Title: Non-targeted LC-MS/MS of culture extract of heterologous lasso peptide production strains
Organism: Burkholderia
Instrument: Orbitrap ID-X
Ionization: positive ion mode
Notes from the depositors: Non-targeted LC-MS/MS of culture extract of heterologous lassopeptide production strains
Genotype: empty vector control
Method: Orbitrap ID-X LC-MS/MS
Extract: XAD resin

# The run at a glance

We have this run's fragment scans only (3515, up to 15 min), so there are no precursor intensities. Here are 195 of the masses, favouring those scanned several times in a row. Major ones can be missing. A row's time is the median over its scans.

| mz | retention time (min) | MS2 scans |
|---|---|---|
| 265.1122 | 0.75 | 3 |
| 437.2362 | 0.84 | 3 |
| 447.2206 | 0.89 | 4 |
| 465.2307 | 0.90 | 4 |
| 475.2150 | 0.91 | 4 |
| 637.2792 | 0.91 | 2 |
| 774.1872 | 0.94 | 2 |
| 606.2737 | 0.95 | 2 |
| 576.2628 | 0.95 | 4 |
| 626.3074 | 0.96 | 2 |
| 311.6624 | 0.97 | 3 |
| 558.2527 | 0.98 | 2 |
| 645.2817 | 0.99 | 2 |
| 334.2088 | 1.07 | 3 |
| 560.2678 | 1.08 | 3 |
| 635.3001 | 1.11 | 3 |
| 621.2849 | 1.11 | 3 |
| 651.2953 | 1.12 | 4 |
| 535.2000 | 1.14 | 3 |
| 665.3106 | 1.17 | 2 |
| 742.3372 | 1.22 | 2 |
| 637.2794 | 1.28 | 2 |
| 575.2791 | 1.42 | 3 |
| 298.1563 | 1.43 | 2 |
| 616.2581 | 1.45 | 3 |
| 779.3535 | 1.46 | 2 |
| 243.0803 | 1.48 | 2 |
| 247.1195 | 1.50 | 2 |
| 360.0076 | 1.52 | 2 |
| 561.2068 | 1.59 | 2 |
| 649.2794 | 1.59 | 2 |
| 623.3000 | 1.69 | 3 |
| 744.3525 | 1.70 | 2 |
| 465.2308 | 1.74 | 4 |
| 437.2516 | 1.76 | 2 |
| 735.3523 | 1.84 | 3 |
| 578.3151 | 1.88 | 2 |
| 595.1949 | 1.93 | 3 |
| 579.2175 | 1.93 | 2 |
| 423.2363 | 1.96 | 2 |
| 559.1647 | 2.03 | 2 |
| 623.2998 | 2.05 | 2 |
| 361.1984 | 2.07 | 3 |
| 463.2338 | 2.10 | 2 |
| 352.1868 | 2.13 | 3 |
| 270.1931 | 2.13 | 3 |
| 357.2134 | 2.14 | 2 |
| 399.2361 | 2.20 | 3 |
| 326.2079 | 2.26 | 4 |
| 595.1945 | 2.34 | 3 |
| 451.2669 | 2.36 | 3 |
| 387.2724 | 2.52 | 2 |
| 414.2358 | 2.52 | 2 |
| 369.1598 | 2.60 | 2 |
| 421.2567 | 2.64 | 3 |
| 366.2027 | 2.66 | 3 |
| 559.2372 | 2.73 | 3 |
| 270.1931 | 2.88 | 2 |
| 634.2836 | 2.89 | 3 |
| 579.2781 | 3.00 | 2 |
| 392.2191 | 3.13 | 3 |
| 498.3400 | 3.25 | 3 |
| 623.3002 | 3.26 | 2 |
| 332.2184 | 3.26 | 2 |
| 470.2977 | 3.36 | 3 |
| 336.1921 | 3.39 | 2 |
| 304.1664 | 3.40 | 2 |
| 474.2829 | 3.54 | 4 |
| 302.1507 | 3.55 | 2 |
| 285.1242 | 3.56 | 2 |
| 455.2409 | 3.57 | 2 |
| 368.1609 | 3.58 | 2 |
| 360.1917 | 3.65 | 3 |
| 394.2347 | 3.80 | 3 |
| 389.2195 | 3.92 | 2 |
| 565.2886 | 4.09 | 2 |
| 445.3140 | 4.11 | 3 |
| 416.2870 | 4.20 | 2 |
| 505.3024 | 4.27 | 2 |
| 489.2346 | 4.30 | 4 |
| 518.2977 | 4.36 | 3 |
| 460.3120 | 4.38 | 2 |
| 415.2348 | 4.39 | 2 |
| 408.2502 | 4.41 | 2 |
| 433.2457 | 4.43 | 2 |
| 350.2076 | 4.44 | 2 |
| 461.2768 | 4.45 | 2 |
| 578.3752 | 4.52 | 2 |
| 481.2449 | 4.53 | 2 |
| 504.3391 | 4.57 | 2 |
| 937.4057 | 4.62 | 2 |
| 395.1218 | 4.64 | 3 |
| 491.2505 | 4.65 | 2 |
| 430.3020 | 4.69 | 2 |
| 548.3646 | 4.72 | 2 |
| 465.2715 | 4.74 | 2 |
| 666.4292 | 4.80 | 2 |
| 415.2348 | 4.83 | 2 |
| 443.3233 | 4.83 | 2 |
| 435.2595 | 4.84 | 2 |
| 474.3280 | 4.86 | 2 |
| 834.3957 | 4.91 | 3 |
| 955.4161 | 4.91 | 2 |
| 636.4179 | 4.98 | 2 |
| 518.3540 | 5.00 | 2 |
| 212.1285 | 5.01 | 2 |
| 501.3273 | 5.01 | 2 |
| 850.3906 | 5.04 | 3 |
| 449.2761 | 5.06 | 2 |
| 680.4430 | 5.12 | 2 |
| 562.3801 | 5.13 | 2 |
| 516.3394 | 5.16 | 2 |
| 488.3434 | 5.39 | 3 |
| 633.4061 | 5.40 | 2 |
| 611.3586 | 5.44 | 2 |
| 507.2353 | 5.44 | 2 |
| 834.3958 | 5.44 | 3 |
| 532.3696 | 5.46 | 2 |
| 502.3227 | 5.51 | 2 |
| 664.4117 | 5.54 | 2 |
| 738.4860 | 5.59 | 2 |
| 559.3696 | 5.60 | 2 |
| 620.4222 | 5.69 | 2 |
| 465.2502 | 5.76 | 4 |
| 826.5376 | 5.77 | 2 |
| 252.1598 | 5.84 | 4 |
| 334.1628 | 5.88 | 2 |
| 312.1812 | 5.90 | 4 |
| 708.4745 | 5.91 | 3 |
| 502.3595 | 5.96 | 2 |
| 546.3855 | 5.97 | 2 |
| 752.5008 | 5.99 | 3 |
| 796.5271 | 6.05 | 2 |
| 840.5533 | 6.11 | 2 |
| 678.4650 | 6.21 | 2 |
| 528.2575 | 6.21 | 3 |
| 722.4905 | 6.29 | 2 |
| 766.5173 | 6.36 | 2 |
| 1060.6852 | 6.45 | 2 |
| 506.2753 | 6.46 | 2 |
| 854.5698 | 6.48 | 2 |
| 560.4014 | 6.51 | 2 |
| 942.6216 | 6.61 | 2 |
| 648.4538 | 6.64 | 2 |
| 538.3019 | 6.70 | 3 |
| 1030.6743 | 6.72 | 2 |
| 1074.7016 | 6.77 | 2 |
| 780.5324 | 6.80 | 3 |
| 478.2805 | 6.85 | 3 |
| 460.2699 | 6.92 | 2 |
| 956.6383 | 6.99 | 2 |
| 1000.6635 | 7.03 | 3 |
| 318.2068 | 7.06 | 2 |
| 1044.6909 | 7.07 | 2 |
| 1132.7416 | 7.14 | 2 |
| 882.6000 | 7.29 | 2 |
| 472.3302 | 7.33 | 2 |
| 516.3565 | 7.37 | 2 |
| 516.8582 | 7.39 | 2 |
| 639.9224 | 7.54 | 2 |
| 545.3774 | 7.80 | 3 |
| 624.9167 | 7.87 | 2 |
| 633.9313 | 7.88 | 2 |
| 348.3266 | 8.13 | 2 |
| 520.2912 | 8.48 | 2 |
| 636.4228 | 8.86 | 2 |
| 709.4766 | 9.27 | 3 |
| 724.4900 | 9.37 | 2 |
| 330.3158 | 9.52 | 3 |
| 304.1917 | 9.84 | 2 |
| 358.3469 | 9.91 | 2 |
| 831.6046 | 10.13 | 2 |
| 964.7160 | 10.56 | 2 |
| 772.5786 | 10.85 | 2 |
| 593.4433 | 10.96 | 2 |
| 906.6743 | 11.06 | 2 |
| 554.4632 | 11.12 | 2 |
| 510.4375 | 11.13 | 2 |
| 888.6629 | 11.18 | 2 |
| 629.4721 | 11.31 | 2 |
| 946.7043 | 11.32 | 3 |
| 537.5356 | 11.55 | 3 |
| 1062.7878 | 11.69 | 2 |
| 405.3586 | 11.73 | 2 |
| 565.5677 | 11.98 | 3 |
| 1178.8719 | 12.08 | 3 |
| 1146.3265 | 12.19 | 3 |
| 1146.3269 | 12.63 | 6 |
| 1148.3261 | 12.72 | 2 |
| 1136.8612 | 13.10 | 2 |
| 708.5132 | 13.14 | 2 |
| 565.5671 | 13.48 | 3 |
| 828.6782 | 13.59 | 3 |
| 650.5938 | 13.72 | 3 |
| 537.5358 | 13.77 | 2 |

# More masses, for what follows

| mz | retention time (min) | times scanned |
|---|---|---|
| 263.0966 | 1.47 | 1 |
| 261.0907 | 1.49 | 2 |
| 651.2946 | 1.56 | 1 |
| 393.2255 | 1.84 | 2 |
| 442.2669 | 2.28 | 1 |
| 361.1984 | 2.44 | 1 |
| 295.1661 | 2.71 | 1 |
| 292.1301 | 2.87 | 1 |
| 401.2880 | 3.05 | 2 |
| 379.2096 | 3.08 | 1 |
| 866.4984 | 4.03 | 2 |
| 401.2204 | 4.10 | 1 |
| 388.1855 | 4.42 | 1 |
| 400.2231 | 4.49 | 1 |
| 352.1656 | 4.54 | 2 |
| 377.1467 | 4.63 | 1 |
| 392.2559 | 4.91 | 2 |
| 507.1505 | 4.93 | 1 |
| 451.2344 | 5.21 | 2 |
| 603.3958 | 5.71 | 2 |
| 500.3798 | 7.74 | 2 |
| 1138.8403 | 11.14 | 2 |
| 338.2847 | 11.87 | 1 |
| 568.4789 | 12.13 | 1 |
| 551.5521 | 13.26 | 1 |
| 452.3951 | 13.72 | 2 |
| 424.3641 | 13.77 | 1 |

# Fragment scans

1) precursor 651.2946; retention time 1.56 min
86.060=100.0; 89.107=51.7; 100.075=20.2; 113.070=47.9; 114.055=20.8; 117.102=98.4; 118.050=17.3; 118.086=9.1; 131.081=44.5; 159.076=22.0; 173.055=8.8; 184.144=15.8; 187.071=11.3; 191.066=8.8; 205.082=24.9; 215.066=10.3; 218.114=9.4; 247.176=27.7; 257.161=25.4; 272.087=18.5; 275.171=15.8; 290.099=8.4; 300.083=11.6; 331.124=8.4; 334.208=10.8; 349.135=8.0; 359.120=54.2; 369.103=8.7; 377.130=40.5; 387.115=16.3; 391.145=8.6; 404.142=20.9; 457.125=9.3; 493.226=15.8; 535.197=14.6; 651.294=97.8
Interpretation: Tentatively Malleobactin E, NCCCCNC(=O)C(CCCN(O)C=O)NC(=O)C(CO)NC(=O)C(NC(=O)C(CCCN(O)C=O)NC=O)C(O)C(=O)O or a related isomer (C24H42N8O13, [M+H]+).
Assigned peaks:
  651.294 = C24H43N8O13+ precursor
  493.226 = C18H33N6O10+
  387.115 = C14H19N4O9+
  369.103 = C13H21O12+
  334.208 = C13H28N5O5+
  290.099 = C10H16N3O7+
  275.171 = C11H23N4O4+
  272.087 = C10H14N3O6+
  257.161 = C11H21N4O3+
  247.176 = C10H23N4O3+
  215.066 = C8H11N2O5+
  205.082 = C7H13N2O5+
  191.066 = C6H11N2O5+
  187.071 = C7H11N2O4+
  184.144 = C9H18N3O+
  173.055 = C6H9N2O4+
  159.076 = C6H11N2O3+
  131.081 = C5H11N2O2+
  118.086 = C5H12NO2+
  118.050 = C4H8NO3+
  117.102 = C5H13N2O+
  114.055 = C5H8NO2+
  113.070 = C5H9N2O+
  100.075 = C5H10NO+
  89.107 = C4H13N2+
  86.060 = C4H8NO+

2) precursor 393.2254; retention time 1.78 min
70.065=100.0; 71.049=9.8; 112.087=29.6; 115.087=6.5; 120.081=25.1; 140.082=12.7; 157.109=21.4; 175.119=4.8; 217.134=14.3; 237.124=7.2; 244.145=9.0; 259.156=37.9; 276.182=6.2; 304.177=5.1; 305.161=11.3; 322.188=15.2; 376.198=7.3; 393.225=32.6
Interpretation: [M+H]+ of C18H28N6O4; probably CC(NC(=O)C(Cc1ccccc1)NC(=O)C(N)CCCN=C(N)N)C(=O)O or a near isomer.
Assigned peaks:
  393.225 = C18H29N6O4+ precursor
  376.198 = C18H26N5O4+ (loss of NH3)
  322.188 = C15H24N5O3+ (loss of C3H5NO)
  305.161 = C15H21N4O3+ (loss of C3H8N2O)
  304.177 = C15H22N5O2+ (loss of C3H7NO2)
  276.182 = C14H22N5O+
  259.156 = C14H19N4O+
  244.145 = C14H18N3O+
  237.124 = C12H17N2O3+
  217.134 = C13H17N2O+
  175.119 = C6H15N4O2+
  157.109 = C6H13N4O+
  140.082 = C6H10N3O+
  120.081 = C8H10N+
  115.087 = C5H11N2O+
  112.087 = C5H10N3+
  71.049 = C4H7O+
  70.065 = C4H8N+

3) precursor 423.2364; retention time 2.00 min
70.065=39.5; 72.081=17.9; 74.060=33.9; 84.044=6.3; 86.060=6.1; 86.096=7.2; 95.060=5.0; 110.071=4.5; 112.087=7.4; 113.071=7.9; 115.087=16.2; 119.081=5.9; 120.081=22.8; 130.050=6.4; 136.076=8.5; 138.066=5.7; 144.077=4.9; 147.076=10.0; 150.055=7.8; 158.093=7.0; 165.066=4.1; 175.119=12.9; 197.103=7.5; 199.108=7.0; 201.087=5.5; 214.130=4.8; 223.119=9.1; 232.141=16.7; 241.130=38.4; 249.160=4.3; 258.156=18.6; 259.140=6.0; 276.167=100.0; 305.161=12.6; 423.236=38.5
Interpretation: Tentatively Thr-Arg-Phe, CC(O)C(N)C(=O)NC(CCCN=C(N)N)C(=O)NC(Cc1ccccc1)C(=O)O or a related isomer (C19H30N6O5, [M+H]+). Likely class: Polypeptides.
Assigned peaks:
  423.236 = C19H31N6O5+ precursor
  305.161 = C15H21N4O3+
  276.167 = C10H22N5O4+
  259.140 = C10H19N4O4+
  258.156 = C10H20N5O3+
  249.160 = C14H21N2O2+
  241.130 = C10H17N4O3+
  232.141 = C8H18N5O3+
  223.119 = C10H15N4O2+
  214.130 = C8H16N5O2+
  201.087 = C8H13N2O4+
  199.108 = C9H15N2O3+
  197.103 = C8H13N4O2+
  175.119 = C6H15N4O2+
  165.066 = C8H9N2O2+
  158.093 = C6H12N3O2+
  150.055 = C8H8NO2+
  147.076 = C5H11N2O3+
  144.077 = C5H10N3O2+
  138.066 = C6H8N3O+
  136.076 = C8H10NO+
  130.050 = C5H8NO3+
  120.081 = C8H10N+
  119.081 = C4H11N2O2+
  115.087 = C5H11N2O+
  113.071 = C5H9N2O+
  112.087 = C5H10N3+
  110.071 = C5H8N3+
  95.060 = C5H7N2+
  86.096 = C5H12N+
  86.060 = C4H8NO+
  84.044 = C4H6NO+
  74.060 = C3H8NO+
  72.081 = C4H10N+
  70.065 = C4H8N+
Possible structures for C19H30N6O5 [M+H]+ (probability):
  0.42 Thr-Arg-Phe, CC(O)C(N)C(=O)NC(CCCN=C(N)N)C(=O)NC(Cc1ccccc1)C(=O)O
  0.58 other

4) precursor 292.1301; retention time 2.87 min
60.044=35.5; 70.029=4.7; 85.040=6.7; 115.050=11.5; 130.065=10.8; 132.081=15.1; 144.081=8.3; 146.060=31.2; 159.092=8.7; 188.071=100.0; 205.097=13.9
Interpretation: [M+H]+ of C14H17N3O4; probably NC(CO)C(=O)NC(Cc1c[nH]c2ccccc12)C(=O)O or a near isomer. Likely class: Carboxylic acids and derivatives.
Assigned peaks:
  205.097 = C11H13N2O2+ (loss of C3H5NO2)
  188.071 = C11H10NO2+
  159.092 = C10H11N2+
  146.060 = C9H8NO+
  144.081 = C10H10N+
  132.081 = C9H10N+
  130.065 = C9H8N+
  115.050 = C4H7N2O2+
  85.040 = C3H5N2O+
  70.029 = C3H4NO+
  60.044 = C2H6NO+

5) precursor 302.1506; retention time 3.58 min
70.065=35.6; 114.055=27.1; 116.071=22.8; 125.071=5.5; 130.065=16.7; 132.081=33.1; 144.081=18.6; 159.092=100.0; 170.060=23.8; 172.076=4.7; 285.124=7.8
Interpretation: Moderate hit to trp-pro, c1(CC(N)C(=O)N2CCCC2C(=O)O)c[nH]c2ccccc12; C16H19N3O3 as [M+H]+. The formula is firmer than the structure.
Assigned peaks:
  285.124 = C16H17N2O3+ (loss of NH3)
  170.060 = C11H8NO+
  159.092 = C10H11N2+
  144.081 = C10H10N+
  132.081 = C9H10N+

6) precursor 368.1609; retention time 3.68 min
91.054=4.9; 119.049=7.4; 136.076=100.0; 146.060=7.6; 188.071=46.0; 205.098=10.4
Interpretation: [M+H]+ of C20H21N3O4; probably YW dipeptide, NC(Cc1ccc(O)cc1)C(=O)NC(Cc1c[nH]c2ccccc12)C(=O)O or a near isomer. Likely class: Carboxylic acids and derivatives.
Assigned peaks:
  205.098 = C11H13N2O2+
  188.071 = C11H10NO2+
  146.060 = C9H8NO+
  136.076 = C8H10NO+
  119.049 = C8H7O+
  91.054 = C7H7+

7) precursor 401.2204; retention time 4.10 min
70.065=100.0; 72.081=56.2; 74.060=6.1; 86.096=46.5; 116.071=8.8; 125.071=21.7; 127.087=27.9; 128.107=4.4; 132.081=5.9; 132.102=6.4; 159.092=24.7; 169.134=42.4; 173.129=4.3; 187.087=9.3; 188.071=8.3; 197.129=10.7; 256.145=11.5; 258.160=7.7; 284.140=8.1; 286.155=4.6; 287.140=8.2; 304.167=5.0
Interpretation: Tentatively CC(C)C(NC(=O)C1CCCN1)C(=O)NC(Cc1c[nH]c2ccccc12)C(=O)O or a related isomer (C21H28N4O4, [M+H]+).
Assigned peaks:
  304.167 = C16H22N3O3+ (loss of C5H7NO)
  287.140 = C16H19N2O3+
  286.155 = C16H20N3O2+
  284.140 = C16H18N3O2+
  258.160 = C15H20N3O+
  256.145 = C15H18N3O+
  197.129 = C10H17N2O2+
  188.071 = C11H10NO2+
  187.087 = C11H11N2O+
  173.129 = C8H17N2O2+
  169.134 = C9H17N2O+
  159.092 = C10H11N2+
  132.102 = C6H14NO2+
  132.081 = C9H10N+
  128.107 = C7H14NO+
  127.087 = C6H11N2O+
  125.071 = C6H9N2O+
  116.071 = C5H10NO2+
  86.096 = C5H12N+
  74.060 = C3H8NO+
  72.081 = C4H10N+
  70.065 = C4H8N+

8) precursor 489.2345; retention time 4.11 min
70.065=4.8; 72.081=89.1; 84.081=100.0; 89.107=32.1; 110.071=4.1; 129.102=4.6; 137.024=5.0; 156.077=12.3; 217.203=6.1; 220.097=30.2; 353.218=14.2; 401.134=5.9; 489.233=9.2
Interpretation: [M+H]+ of C24H32N4O7, probably Cepaciachelin, NCCCCNC(=O)C(CCCCNC(=O)c1cccc(O)c1O)NC(=O)c1cccc(O)c1O. Likely class: Benzene and substituted derivatives.
Assigned peaks:
  489.233 = C24H33N4O7+ precursor
  401.134 = C20H21N2O7+ (*C(=O)C(CCCCNC(=O)c1cccc(O)c1O)NC(=O)c1cccc(O)c1O)
  353.218 = C17H29N4O4+
  220.097 = C12H14NO3+
  217.203 = C10H25N4O+
  156.077 = C6H10N3O2+
  137.024 = C7H5O3+ (*C(=O)c1cccc(O)c1O)
  129.102 = C6H13N2O+
  110.071 = C5H8N3+
  89.107 = C4H13N2+ (*NCCCCN)
  84.081 = C5H10N+
  72.081 = C4H10N+ (*CCCCN)
  70.065 = C4H8N+
Possible structures for C24H32N4O7 [M+H]+ (probability):
  0.73 Cepaciachelin, NCCCCNC(=O)C(CCCCNC(=O)c1cccc(O)c1O)NC(=O)c1cccc(O)c1O
  0.27 other

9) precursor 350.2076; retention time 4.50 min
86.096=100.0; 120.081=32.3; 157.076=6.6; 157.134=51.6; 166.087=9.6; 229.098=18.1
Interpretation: [M+H]+ of C18H27N3O4; probably Ile-Ala-Phe, CCC(C)C(N)C(=O)NC(C)C(=O)NC(Cc1ccccc1)C(=O)O or a near isomer. Likely class: Polypeptides.
Assigned peaks:
  166.087 = C9H12NO2+
  157.134 = C8H17N2O+
  157.076 = C10H9N2+
  120.081 = C8H10N+
  86.096 = C5H12N+

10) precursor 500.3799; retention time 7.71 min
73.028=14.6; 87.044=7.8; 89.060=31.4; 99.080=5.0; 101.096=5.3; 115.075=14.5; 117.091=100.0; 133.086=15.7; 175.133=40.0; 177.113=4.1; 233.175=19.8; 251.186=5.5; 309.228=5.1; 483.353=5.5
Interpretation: [M+NH4]+ of C24H50O9; probably PPG (8), CC(O)COC(C)COC(C)COC(C)COC(C)COC(C)COC(C)COC(C)CO or a near isomer. Likely class: Organooxygen compounds.
Assigned peaks:
  483.353 = C24H51O9+ (loss of NH3)
  309.228 = C15H33O6+
  251.186 = C12H27O5+
  233.175 = C12H25O4+
  177.113 = C8H17O4+
  175.133 = C9H19O3+
  117.091 = C6H13O2+
  115.075 = C6H11O2+
  101.096 = C6H13O+
  99.080 = C6H11O+
  89.060 = C4H9O2+
  87.044 = C4H7O2+
  73.028 = C3H5O2+
Possible structures for C24H50O9 [M+NH4]+ (probability):
  0.46 PPG (8), CC(O)COC(C)COC(C)COC(C)COC(C)COC(C)COC(C)COC(C)CO
  0.11 CC(O)COC(C)COC(C)COC(C)COCC(C)OCC(C)OCC(C)OCC(C)O
  0.07 OCCCOCCCOCCCOCCCOCCCOCCCOCCCOCCCO
  0.36 other

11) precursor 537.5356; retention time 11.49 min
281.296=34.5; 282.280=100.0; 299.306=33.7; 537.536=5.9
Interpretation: [M+H]+ of C34H68N2O2; probably N-[2-(hexadecanoylamino)ethyl]hexadecanamide, CCCCCCCCCCCCCCCC(=O)NCCNC(=O)CCCCCCCCCCCCCCC or a near isomer. Likely class: Fatty Acyls.
Assigned peaks:
  537.536 = C34H69N2O2+ precursor
  299.306 = C18H39N2O+
  282.280 = C18H36NO+
  281.296 = C18H37N2+

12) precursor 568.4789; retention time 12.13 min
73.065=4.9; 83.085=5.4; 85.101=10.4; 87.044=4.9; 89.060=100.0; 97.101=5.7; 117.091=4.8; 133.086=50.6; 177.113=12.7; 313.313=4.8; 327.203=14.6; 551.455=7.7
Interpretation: Tentatively CCCCCCCCCCCCCCCCOCCOCCOCCOCCOCCOCCOCCO or a related isomer (C30H62O8, [M+NH4]+).
Assigned peaks:
  117.091 = C6H13O2+
  97.101 = C7H13+
  87.044 = C4H7O2+
  85.101 = C6H13+
  83.085 = C6H11+
  73.065 = C4H9O+

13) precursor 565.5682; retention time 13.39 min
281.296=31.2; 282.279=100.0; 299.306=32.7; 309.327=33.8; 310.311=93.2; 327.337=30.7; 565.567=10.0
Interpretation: [M+H]+ of C36H72N2O2; probably N-[2-(hexadecanoylamino)ethyl]octadecanamide, CCCCCCCCCCCCCCCCCC(=O)NCCNC(=O)CCCCCCCCCCCCCCC or a near isomer. Likely class: Fatty Acyls.
Assigned peaks:
  565.567 = C36H73N2O2+ precursor
  327.337 = C20H43N2O+
  310.311 = C20H40NO+
  309.327 = C20H41N2+
  299.306 = C18H39N2O+
  282.279 = C18H36NO+
  281.296 = C18H37N2+

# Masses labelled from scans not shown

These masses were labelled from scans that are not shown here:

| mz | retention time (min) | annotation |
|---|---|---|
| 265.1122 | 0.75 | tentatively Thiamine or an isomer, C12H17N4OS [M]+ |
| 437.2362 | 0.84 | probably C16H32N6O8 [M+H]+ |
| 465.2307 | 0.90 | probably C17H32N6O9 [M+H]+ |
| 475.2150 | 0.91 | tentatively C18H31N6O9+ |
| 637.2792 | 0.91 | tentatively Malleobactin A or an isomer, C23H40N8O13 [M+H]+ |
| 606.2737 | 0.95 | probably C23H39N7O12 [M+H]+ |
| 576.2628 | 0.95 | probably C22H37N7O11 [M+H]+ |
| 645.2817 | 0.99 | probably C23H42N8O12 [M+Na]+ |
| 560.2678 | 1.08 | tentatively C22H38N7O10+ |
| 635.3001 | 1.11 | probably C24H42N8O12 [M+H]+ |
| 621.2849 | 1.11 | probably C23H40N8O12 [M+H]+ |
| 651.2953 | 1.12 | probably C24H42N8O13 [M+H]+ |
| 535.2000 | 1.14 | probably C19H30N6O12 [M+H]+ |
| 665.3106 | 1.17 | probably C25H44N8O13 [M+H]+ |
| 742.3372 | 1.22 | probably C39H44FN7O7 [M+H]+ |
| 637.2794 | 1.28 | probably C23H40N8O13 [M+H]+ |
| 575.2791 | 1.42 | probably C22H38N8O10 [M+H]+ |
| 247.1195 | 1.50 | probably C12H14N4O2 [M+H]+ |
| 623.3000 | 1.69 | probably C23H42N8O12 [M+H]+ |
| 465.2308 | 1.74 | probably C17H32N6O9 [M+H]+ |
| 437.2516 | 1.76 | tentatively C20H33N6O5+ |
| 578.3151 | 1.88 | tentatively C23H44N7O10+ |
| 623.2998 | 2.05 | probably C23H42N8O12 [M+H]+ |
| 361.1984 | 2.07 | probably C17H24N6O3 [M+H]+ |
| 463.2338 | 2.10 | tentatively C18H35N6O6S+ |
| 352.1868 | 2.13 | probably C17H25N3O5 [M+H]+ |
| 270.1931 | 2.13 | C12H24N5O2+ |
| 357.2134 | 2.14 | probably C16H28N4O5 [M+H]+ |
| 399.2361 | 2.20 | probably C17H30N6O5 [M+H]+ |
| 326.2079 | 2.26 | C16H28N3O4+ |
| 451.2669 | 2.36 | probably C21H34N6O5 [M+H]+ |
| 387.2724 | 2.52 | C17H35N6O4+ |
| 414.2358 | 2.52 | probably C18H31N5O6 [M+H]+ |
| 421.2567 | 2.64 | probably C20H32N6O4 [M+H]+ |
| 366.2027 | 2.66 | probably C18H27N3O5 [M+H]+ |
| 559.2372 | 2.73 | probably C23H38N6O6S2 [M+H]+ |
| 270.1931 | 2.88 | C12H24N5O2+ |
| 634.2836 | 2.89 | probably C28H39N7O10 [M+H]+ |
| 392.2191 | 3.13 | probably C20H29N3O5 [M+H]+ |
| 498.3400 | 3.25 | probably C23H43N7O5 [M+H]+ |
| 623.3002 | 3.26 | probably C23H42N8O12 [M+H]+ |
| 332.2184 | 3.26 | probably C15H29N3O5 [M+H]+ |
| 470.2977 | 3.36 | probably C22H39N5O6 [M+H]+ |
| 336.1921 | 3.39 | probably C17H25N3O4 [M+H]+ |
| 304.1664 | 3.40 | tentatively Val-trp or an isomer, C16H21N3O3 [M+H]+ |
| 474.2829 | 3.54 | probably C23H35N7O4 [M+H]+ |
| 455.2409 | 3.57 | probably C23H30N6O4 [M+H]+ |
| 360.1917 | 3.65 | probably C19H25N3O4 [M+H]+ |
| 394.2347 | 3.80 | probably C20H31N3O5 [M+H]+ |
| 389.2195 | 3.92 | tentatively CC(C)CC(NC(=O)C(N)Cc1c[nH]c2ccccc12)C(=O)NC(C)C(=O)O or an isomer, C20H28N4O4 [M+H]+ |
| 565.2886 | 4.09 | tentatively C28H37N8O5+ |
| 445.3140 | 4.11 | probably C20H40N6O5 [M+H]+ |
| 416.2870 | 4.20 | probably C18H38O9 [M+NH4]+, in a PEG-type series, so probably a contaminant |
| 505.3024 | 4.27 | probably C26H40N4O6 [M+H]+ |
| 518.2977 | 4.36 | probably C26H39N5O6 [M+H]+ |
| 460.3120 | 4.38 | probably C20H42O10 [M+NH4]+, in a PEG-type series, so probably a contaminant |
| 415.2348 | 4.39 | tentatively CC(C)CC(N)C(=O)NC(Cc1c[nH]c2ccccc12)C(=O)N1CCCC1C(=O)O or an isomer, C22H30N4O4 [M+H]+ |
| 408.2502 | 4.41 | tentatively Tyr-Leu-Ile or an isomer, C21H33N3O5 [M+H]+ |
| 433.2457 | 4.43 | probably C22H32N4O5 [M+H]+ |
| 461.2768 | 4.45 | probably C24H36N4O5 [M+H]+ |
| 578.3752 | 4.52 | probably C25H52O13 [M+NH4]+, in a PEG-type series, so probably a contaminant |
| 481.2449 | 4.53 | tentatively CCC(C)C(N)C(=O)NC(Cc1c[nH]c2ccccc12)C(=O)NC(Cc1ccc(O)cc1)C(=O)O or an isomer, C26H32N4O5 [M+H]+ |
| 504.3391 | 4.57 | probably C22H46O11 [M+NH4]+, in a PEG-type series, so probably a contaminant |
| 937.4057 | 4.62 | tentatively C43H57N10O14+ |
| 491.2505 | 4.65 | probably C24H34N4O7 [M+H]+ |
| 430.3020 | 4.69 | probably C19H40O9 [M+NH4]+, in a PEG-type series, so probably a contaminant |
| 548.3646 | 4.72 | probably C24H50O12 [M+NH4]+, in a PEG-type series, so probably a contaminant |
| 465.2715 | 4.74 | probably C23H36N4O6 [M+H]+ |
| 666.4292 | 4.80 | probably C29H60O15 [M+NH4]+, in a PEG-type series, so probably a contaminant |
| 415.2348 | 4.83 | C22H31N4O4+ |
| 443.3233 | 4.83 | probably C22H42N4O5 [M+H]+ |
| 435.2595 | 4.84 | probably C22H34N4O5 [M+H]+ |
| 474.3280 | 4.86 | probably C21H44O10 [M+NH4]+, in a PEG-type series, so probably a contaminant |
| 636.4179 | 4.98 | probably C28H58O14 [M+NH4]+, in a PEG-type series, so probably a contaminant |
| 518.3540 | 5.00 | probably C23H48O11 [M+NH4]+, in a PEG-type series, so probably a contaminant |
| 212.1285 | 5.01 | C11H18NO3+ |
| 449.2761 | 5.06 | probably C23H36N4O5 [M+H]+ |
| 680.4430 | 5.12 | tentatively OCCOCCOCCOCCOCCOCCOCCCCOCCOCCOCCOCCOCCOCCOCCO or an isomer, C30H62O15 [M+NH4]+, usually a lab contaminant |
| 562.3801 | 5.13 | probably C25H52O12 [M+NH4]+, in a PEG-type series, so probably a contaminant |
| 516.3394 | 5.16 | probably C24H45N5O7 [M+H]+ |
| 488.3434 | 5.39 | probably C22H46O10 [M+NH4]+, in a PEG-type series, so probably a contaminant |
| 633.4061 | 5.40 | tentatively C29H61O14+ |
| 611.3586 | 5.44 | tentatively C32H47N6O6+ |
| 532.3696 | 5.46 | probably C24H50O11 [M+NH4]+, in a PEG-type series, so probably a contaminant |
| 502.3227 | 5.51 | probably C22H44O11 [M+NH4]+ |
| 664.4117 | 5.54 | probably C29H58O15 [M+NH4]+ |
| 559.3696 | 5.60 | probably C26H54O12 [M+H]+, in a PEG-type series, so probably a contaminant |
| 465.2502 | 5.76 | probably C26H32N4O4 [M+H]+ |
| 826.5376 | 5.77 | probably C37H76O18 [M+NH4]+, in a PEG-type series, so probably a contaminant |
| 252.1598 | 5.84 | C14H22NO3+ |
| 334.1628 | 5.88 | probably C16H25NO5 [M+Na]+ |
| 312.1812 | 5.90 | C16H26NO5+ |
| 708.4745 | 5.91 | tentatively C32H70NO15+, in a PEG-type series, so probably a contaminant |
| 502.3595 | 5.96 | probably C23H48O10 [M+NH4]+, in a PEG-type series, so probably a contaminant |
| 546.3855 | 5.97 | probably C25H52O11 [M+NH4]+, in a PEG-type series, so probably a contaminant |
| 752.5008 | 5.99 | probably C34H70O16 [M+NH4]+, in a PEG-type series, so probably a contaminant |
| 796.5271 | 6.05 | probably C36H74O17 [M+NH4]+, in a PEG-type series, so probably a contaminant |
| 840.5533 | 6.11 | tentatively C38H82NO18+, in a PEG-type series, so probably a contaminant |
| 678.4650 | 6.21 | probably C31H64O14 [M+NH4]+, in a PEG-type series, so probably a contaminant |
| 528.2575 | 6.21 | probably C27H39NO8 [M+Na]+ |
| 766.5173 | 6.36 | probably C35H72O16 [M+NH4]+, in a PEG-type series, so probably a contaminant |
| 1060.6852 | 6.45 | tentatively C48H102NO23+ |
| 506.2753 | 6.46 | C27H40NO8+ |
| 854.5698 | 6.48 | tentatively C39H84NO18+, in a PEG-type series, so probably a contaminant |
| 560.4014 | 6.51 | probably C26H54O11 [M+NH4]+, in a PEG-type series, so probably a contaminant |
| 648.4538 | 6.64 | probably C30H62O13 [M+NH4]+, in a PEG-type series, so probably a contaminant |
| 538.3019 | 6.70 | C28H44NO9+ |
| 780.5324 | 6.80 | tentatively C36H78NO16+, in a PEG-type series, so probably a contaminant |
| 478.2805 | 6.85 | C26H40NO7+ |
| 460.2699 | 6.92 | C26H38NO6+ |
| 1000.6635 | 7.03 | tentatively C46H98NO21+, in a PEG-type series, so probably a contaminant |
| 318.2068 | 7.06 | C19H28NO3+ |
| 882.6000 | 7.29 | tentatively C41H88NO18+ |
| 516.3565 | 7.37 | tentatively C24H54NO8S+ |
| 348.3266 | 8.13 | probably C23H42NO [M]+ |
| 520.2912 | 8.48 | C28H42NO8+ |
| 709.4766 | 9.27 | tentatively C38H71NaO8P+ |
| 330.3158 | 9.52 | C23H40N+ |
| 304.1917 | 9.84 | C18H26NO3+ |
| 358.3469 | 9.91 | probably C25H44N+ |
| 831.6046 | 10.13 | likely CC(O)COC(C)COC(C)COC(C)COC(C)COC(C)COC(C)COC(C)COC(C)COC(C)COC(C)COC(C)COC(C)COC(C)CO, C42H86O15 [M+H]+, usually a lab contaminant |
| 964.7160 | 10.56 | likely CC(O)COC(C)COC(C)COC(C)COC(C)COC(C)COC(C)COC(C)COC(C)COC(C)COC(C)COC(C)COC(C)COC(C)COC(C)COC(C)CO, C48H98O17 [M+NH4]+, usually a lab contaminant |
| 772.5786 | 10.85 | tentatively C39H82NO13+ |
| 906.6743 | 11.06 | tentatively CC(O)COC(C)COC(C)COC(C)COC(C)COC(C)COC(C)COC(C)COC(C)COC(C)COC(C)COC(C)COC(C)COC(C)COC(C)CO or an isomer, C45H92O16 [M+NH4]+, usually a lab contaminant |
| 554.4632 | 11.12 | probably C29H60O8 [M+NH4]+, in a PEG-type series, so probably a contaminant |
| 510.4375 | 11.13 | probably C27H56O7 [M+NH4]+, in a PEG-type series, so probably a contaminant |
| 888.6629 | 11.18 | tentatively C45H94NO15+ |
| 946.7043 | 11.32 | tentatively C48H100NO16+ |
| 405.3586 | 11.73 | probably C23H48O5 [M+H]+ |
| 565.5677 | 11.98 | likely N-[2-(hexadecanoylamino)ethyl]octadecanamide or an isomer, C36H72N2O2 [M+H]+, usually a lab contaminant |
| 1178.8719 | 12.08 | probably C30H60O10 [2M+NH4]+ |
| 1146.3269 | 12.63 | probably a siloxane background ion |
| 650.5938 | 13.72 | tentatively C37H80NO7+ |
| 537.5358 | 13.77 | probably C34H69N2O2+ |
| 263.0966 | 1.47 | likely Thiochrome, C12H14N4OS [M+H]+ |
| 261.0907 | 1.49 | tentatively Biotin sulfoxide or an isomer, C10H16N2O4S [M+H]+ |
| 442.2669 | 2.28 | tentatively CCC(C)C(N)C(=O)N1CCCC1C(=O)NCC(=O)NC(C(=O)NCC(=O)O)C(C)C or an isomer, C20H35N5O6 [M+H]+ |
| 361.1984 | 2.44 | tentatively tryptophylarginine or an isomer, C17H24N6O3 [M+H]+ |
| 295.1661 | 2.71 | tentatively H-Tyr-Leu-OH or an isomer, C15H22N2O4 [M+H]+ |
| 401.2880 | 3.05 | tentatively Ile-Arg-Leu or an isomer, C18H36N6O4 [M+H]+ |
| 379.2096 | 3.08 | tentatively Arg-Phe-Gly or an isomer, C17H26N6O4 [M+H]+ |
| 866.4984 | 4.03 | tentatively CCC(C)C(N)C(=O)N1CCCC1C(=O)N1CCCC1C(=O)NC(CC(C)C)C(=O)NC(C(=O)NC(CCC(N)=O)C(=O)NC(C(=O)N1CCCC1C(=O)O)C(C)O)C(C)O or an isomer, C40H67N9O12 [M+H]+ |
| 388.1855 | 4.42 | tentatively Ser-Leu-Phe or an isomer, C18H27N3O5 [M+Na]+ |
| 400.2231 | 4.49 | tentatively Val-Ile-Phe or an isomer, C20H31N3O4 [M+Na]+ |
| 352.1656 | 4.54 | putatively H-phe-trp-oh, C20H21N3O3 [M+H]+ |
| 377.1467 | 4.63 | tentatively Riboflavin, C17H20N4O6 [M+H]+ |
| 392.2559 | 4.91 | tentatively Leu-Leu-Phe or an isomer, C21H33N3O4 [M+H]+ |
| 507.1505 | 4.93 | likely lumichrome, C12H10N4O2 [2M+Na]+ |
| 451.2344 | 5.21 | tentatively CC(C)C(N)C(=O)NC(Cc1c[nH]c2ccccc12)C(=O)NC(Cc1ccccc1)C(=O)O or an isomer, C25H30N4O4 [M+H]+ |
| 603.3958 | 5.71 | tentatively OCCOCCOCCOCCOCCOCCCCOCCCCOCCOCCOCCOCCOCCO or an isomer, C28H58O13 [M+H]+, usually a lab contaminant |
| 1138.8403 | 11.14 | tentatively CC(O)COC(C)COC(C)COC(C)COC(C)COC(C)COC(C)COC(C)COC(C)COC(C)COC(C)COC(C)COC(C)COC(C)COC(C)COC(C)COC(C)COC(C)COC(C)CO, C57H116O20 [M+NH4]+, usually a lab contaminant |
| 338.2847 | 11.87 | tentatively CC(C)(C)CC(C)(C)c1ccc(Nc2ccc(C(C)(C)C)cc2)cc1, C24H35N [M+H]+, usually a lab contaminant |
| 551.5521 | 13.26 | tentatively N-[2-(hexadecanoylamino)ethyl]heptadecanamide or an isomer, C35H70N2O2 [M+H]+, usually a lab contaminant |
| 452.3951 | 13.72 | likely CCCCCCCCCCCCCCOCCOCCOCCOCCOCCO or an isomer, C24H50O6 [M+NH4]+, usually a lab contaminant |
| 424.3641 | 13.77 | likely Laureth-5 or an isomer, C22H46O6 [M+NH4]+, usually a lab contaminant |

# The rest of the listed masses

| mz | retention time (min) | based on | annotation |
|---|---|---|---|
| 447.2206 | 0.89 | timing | probably [M+H-H2O]+ of the molecule that gives 465.2307 (C17H32N6O9) |
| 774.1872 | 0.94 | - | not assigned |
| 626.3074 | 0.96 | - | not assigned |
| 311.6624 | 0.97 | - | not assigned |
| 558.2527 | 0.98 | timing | probably [M+H-H2O]+ of the molecule that gives 576.2628 (C22H37N7O11) |
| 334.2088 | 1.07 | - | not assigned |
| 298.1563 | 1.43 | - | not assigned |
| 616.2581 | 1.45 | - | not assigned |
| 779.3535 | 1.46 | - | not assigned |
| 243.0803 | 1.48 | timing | probably [M+H-H2O]+ of the molecule that gives 261.0907 (tentatively Biotin sulfoxide or an isomer) |
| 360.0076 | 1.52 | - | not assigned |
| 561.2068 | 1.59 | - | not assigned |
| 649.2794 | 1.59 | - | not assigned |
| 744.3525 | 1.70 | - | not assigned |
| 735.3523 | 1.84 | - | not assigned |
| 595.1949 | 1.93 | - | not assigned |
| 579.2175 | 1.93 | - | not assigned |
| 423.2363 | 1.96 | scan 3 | tentatively Thr-Arg-Phe or an isomer, C19H30N6O5 [M+H]+ |
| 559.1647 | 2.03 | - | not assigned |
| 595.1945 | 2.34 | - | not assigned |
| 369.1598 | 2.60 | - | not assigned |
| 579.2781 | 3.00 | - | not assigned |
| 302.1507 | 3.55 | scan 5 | tentatively trp-pro or an isomer, C16H19N3O3 [M+H]+ |
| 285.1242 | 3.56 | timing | probably [M+H-NH3]+ of the molecule that gives 302.1507 (tentatively trp-pro or an isomer) |
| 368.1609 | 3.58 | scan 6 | likely YW dipeptide or an isomer, C20H21N3O4 [M+H]+ |
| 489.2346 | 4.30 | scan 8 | likely Cepaciachelin, C24H32N4O7 [M+H]+ |
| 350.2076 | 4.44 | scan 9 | likely Ile-Ala-Phe or an isomer, C18H27N3O4 [M+H]+ |
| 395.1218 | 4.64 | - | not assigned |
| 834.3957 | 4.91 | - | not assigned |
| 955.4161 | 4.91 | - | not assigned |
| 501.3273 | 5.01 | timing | probably [M+H]+ of the molecule that gives 518.3540 (C23H48O11), in a PEG-type series, so probably a contaminant |
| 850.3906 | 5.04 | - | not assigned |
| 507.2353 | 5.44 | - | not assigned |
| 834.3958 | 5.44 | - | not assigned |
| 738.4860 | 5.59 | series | likely a PEG-type polymer or detergent, in a series 44.026 Da apart in neutral mass |
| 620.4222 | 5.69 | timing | probably [M+NH4]+ of the molecule that gives 603.3958 (tentatively OCCOCCOCCOCCOCCOCCCCOCCCCOCCOCCOCCOCCOCCO or an isomer), usually a lab contaminant |
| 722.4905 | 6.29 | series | likely a PEG-type polymer or detergent, in a series 44.026 Da apart in neutral mass |
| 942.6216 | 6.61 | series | likely a PEG-type polymer or detergent, in a series 44.026 Da apart in neutral mass |
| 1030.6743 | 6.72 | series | likely a PEG-type polymer or detergent, in a series 44.026 Da apart in neutral mass |
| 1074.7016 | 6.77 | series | likely a PEG-type polymer or detergent, in a series 44.026 Da apart in neutral mass |
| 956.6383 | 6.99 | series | likely a PEG-type polymer or detergent, in a series 44.026 Da apart in neutral mass |
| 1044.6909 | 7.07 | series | likely a PEG-type polymer or detergent, in a series 44.026 Da apart in neutral mass |
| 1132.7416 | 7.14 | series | likely a PEG-type polymer or detergent, in a series 44.026 Da apart in neutral mass |
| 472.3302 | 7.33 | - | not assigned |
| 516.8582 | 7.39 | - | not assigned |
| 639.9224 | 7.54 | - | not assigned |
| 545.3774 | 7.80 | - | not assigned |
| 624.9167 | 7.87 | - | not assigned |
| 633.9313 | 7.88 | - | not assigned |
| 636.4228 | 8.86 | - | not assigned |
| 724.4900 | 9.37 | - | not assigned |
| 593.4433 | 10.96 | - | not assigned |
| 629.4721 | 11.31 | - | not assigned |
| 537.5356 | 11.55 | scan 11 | likely N-[2-(hexadecanoylamino)ethyl]hexadecanamide or an isomer, C34H68N2O2 [M+H]+, usually a lab contaminant |
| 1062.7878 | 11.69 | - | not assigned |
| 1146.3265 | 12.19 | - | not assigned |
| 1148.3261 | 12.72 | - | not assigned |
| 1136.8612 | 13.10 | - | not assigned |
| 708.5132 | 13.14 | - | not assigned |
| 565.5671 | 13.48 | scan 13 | likely N-[2-(hexadecanoylamino)ethyl]octadecanamide or an isomer, C36H72N2O2 [M+H]+, usually a lab contaminant |
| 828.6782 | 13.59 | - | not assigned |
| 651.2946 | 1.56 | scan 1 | tentatively Malleobactin E or an isomer, C24H42N8O13 [M+H]+ |
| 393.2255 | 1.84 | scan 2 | likely CC(NC(=O)C(Cc1ccccc1)NC(=O)C(N)CCCN=C(N)N)C(=O)O or an isomer, C18H28N6O4 [M+H]+ |
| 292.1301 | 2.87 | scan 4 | likely NC(CO)C(=O)NC(Cc1c[nH]c2ccccc12)C(=O)O or an isomer, C14H17N3O4 [M+H]+ |
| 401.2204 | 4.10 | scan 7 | tentatively CC(C)C(NC(=O)C1CCCN1)C(=O)NC(Cc1c[nH]c2ccccc12)C(=O)O or an isomer, C21H28N4O4 [M+H]+ |
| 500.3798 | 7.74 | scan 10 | likely PPG (8) or an isomer, C24H50O9 [M+NH4]+, usually a lab contaminant |
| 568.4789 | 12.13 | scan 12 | tentatively CCCCCCCCCCCCCCCCOCCOCCOCCOCCOCCOCCOCCO or an isomer, C30H62O8 [M+NH4]+, usually a lab contaminant |

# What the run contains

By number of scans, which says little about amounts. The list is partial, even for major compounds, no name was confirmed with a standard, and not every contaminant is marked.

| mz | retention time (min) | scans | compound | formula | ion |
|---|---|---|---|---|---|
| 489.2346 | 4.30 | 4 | likely Cepaciachelin | C24H32N4O7 | [M+H]+ |
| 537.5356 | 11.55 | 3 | likely N-[2-(hexadecanoylamino)ethyl]hexadecanamide or an isomer, usually a lab contaminant | C34H68N2O2 | [M+H]+ |
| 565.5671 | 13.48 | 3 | likely N-[2-(hexadecanoylamino)ethyl]octadecanamide or an isomer, usually a lab contaminant | C36H72N2O2 | [M+H]+ |
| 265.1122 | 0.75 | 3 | tentatively Thiamine or an isomer | C12H17N4OS | [M]+ |
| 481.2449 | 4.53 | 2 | tentatively CCC(C)C(N)C(=O)NC(Cc1c[nH]c2ccccc12)C(=O)NC(Cc1ccc(O)cc1)C(=O)O or an isomer | C26H32N4O5 | [M+H]+ |
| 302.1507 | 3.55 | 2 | tentatively trp-pro or an isomer | C16H19N3O3 | [M+H]+ |
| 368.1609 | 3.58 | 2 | likely YW dipeptide or an isomer | C20H21N3O4 | [M+H]+ |
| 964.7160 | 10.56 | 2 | likely CC(O)COC(C)COC(C)COC(C)COC(C)COC(C)COC(C)COC(C)COC(C)COC(C)COC(C)COC(C)COC(C)COC(C)COC(C)COC(C)CO, usually a lab contaminant | C48H98O17 | [M+NH4]+ |
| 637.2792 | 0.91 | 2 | tentatively Malleobactin A or an isomer | C23H40N8O13 | [M+H]+ |
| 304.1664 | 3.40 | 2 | tentatively Val-trp or an isomer | C16H21N3O3 | [M+H]+ |
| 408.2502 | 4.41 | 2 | tentatively Tyr-Leu-Ile or an isomer | C21H33N3O5 | [M+H]+ |
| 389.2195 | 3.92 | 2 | tentatively CC(C)CC(NC(=O)C(N)Cc1c[nH]c2ccccc12)C(=O)NC(C)C(=O)O or an isomer | C20H28N4O4 | [M+H]+ |
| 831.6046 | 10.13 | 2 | likely CC(O)COC(C)COC(C)COC(C)COC(C)COC(C)COC(C)COC(C)COC(C)COC(C)COC(C)COC(C)COC(C)COC(C)CO, usually a lab contaminant | C42H86O15 | [M+H]+ |
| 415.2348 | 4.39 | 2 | tentatively CC(C)CC(N)C(=O)NC(Cc1c[nH]c2ccccc12)C(=O)N1CCCC1C(=O)O or an isomer | C22H30N4O4 | [M+H]+ |
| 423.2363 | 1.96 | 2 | tentatively Thr-Arg-Phe or an isomer | C19H30N6O5 | [M+H]+ |
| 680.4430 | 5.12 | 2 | tentatively OCCOCCOCCOCCOCCOCCOCCCCOCCOCCOCCOCCOCCOCCOCCO or an isomer, usually a lab contaminant | C30H62O15 | [M+NH4]+ |
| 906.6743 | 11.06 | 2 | tentatively CC(O)COC(C)COC(C)COC(C)COC(C)COC(C)COC(C)COC(C)COC(C)COC(C)COC(C)COC(C)COC(C)COC(C)COC(C)CO or an isomer, usually a lab contaminant | C45H92O16 | [M+NH4]+ |
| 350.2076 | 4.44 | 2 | likely Ile-Ala-Phe or an isomer | C18H27N3O4 | [M+H]+ |
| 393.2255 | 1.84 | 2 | likely CC(NC(=O)C(Cc1ccccc1)NC(=O)C(N)CCCN=C(N)N)C(=O)O or an isomer | C18H28N6O4 | [M+H]+ |
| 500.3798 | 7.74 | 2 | likely PPG (8) or an isomer, usually a lab contaminant | C24H50O9 | [M+NH4]+ |
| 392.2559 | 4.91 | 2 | tentatively Leu-Leu-Phe or an isomer | C21H33N3O4 | [M+H]+ |
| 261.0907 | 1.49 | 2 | tentatively Biotin sulfoxide or an isomer | C10H16N2O4S | [M+H]+ |
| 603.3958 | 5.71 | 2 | tentatively OCCOCCOCCOCCOCCOCCCCOCCCCOCCOCCOCCOCCOCCO or an isomer, usually a lab contaminant | C28H58O13 | [M+H]+ |
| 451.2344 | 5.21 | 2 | tentatively CC(C)C(N)C(=O)NC(Cc1c[nH]c2ccccc12)C(=O)NC(Cc1ccccc1)C(=O)O or an isomer | C25H30N4O4 | [M+H]+ |
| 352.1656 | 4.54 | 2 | putatively H-phe-trp-oh | C20H21N3O3 | [M+H]+ |
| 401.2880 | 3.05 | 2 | tentatively Ile-Arg-Leu or an isomer | C18H36N6O4 | [M+H]+ |
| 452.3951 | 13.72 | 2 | likely CCCCCCCCCCCCCCOCCOCCOCCOCCOCCO or an isomer, usually a lab contaminant | C24H50O6 | [M+NH4]+ |
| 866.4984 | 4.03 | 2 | tentatively CCC(C)C(N)C(=O)N1CCCC1C(=O)N1CCCC1C(=O)NC(CC(C)C)C(=O)NC(C(=O)NC(CCC(N)=O)C(=O)NC(C(=O)N1CCCC1C(=O)O)C(C)O)C(C)O or an isomer | C40H67N9O12 | [M+H]+ |
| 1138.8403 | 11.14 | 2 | tentatively CC(O)COC(C)COC(C)COC(C)COC(C)COC(C)COC(C)COC(C)COC(C)COC(C)COC(C)COC(C)COC(C)COC(C)COC(C)COC(C)COC(C)COC(C)COC(C)CO, usually a lab contaminant | C57H116O20 | [M+NH4]+ |
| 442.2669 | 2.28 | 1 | tentatively CCC(C)C(N)C(=O)N1CCCC1C(=O)NCC(=O)NC(C(=O)NCC(=O)O)C(C)C or an isomer | C20H35N5O6 | [M+H]+ |
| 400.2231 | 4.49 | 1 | tentatively Val-Ile-Phe or an isomer | C20H31N3O4 | [M+Na]+ |
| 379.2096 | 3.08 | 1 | tentatively Arg-Phe-Gly or an isomer | C17H26N6O4 | [M+H]+ |
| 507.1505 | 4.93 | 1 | likely lumichrome | C12H10N4O2 | [2M+Na]+ |
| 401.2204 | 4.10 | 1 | tentatively CC(C)C(NC(=O)C1CCCN1)C(=O)NC(Cc1c[nH]c2ccccc12)C(=O)O or an isomer | C21H28N4O4 | [M+H]+ |
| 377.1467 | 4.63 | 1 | tentatively Riboflavin | C17H20N4O6 | [M+H]+ |
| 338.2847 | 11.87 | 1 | tentatively CC(C)(C)CC(C)(C)c1ccc(Nc2ccc(C(C)(C)C)cc2)cc1, usually a lab contaminant | C24H35N | [M+H]+ |
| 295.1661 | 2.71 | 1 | tentatively H-Tyr-Leu-OH or an isomer | C15H22N2O4 | [M+H]+ |
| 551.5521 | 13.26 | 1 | tentatively N-[2-(hexadecanoylamino)ethyl]heptadecanamide or an isomer, usually a lab contaminant | C35H70N2O2 | [M+H]+ |
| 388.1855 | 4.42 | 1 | tentatively Ser-Leu-Phe or an isomer | C18H27N3O5 | [M+Na]+ |
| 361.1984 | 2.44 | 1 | tentatively tryptophylarginine or an isomer | C17H24N6O3 | [M+H]+ |
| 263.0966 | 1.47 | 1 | likely Thiochrome | C12H14N4OS | [M+H]+ |
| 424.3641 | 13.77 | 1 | likely Laureth-5 or an isomer, usually a lab contaminant | C22H46O6 | [M+NH4]+ |
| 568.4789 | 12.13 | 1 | tentatively CCCCCCCCCCCCCCCCOCCOCCOCCOCCOCCOCCOCCO or an isomer, usually a lab contaminant | C30H62O8 | [M+NH4]+ |
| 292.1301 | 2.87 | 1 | likely NC(CO)C(=O)NC(Cc1c[nH]c2ccccc12)C(=O)O or an isomer | C14H17N3O4 | [M+H]+ |
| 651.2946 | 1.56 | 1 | tentatively Malleobactin E or an isomer | C24H42N8O13 | [M+H]+ |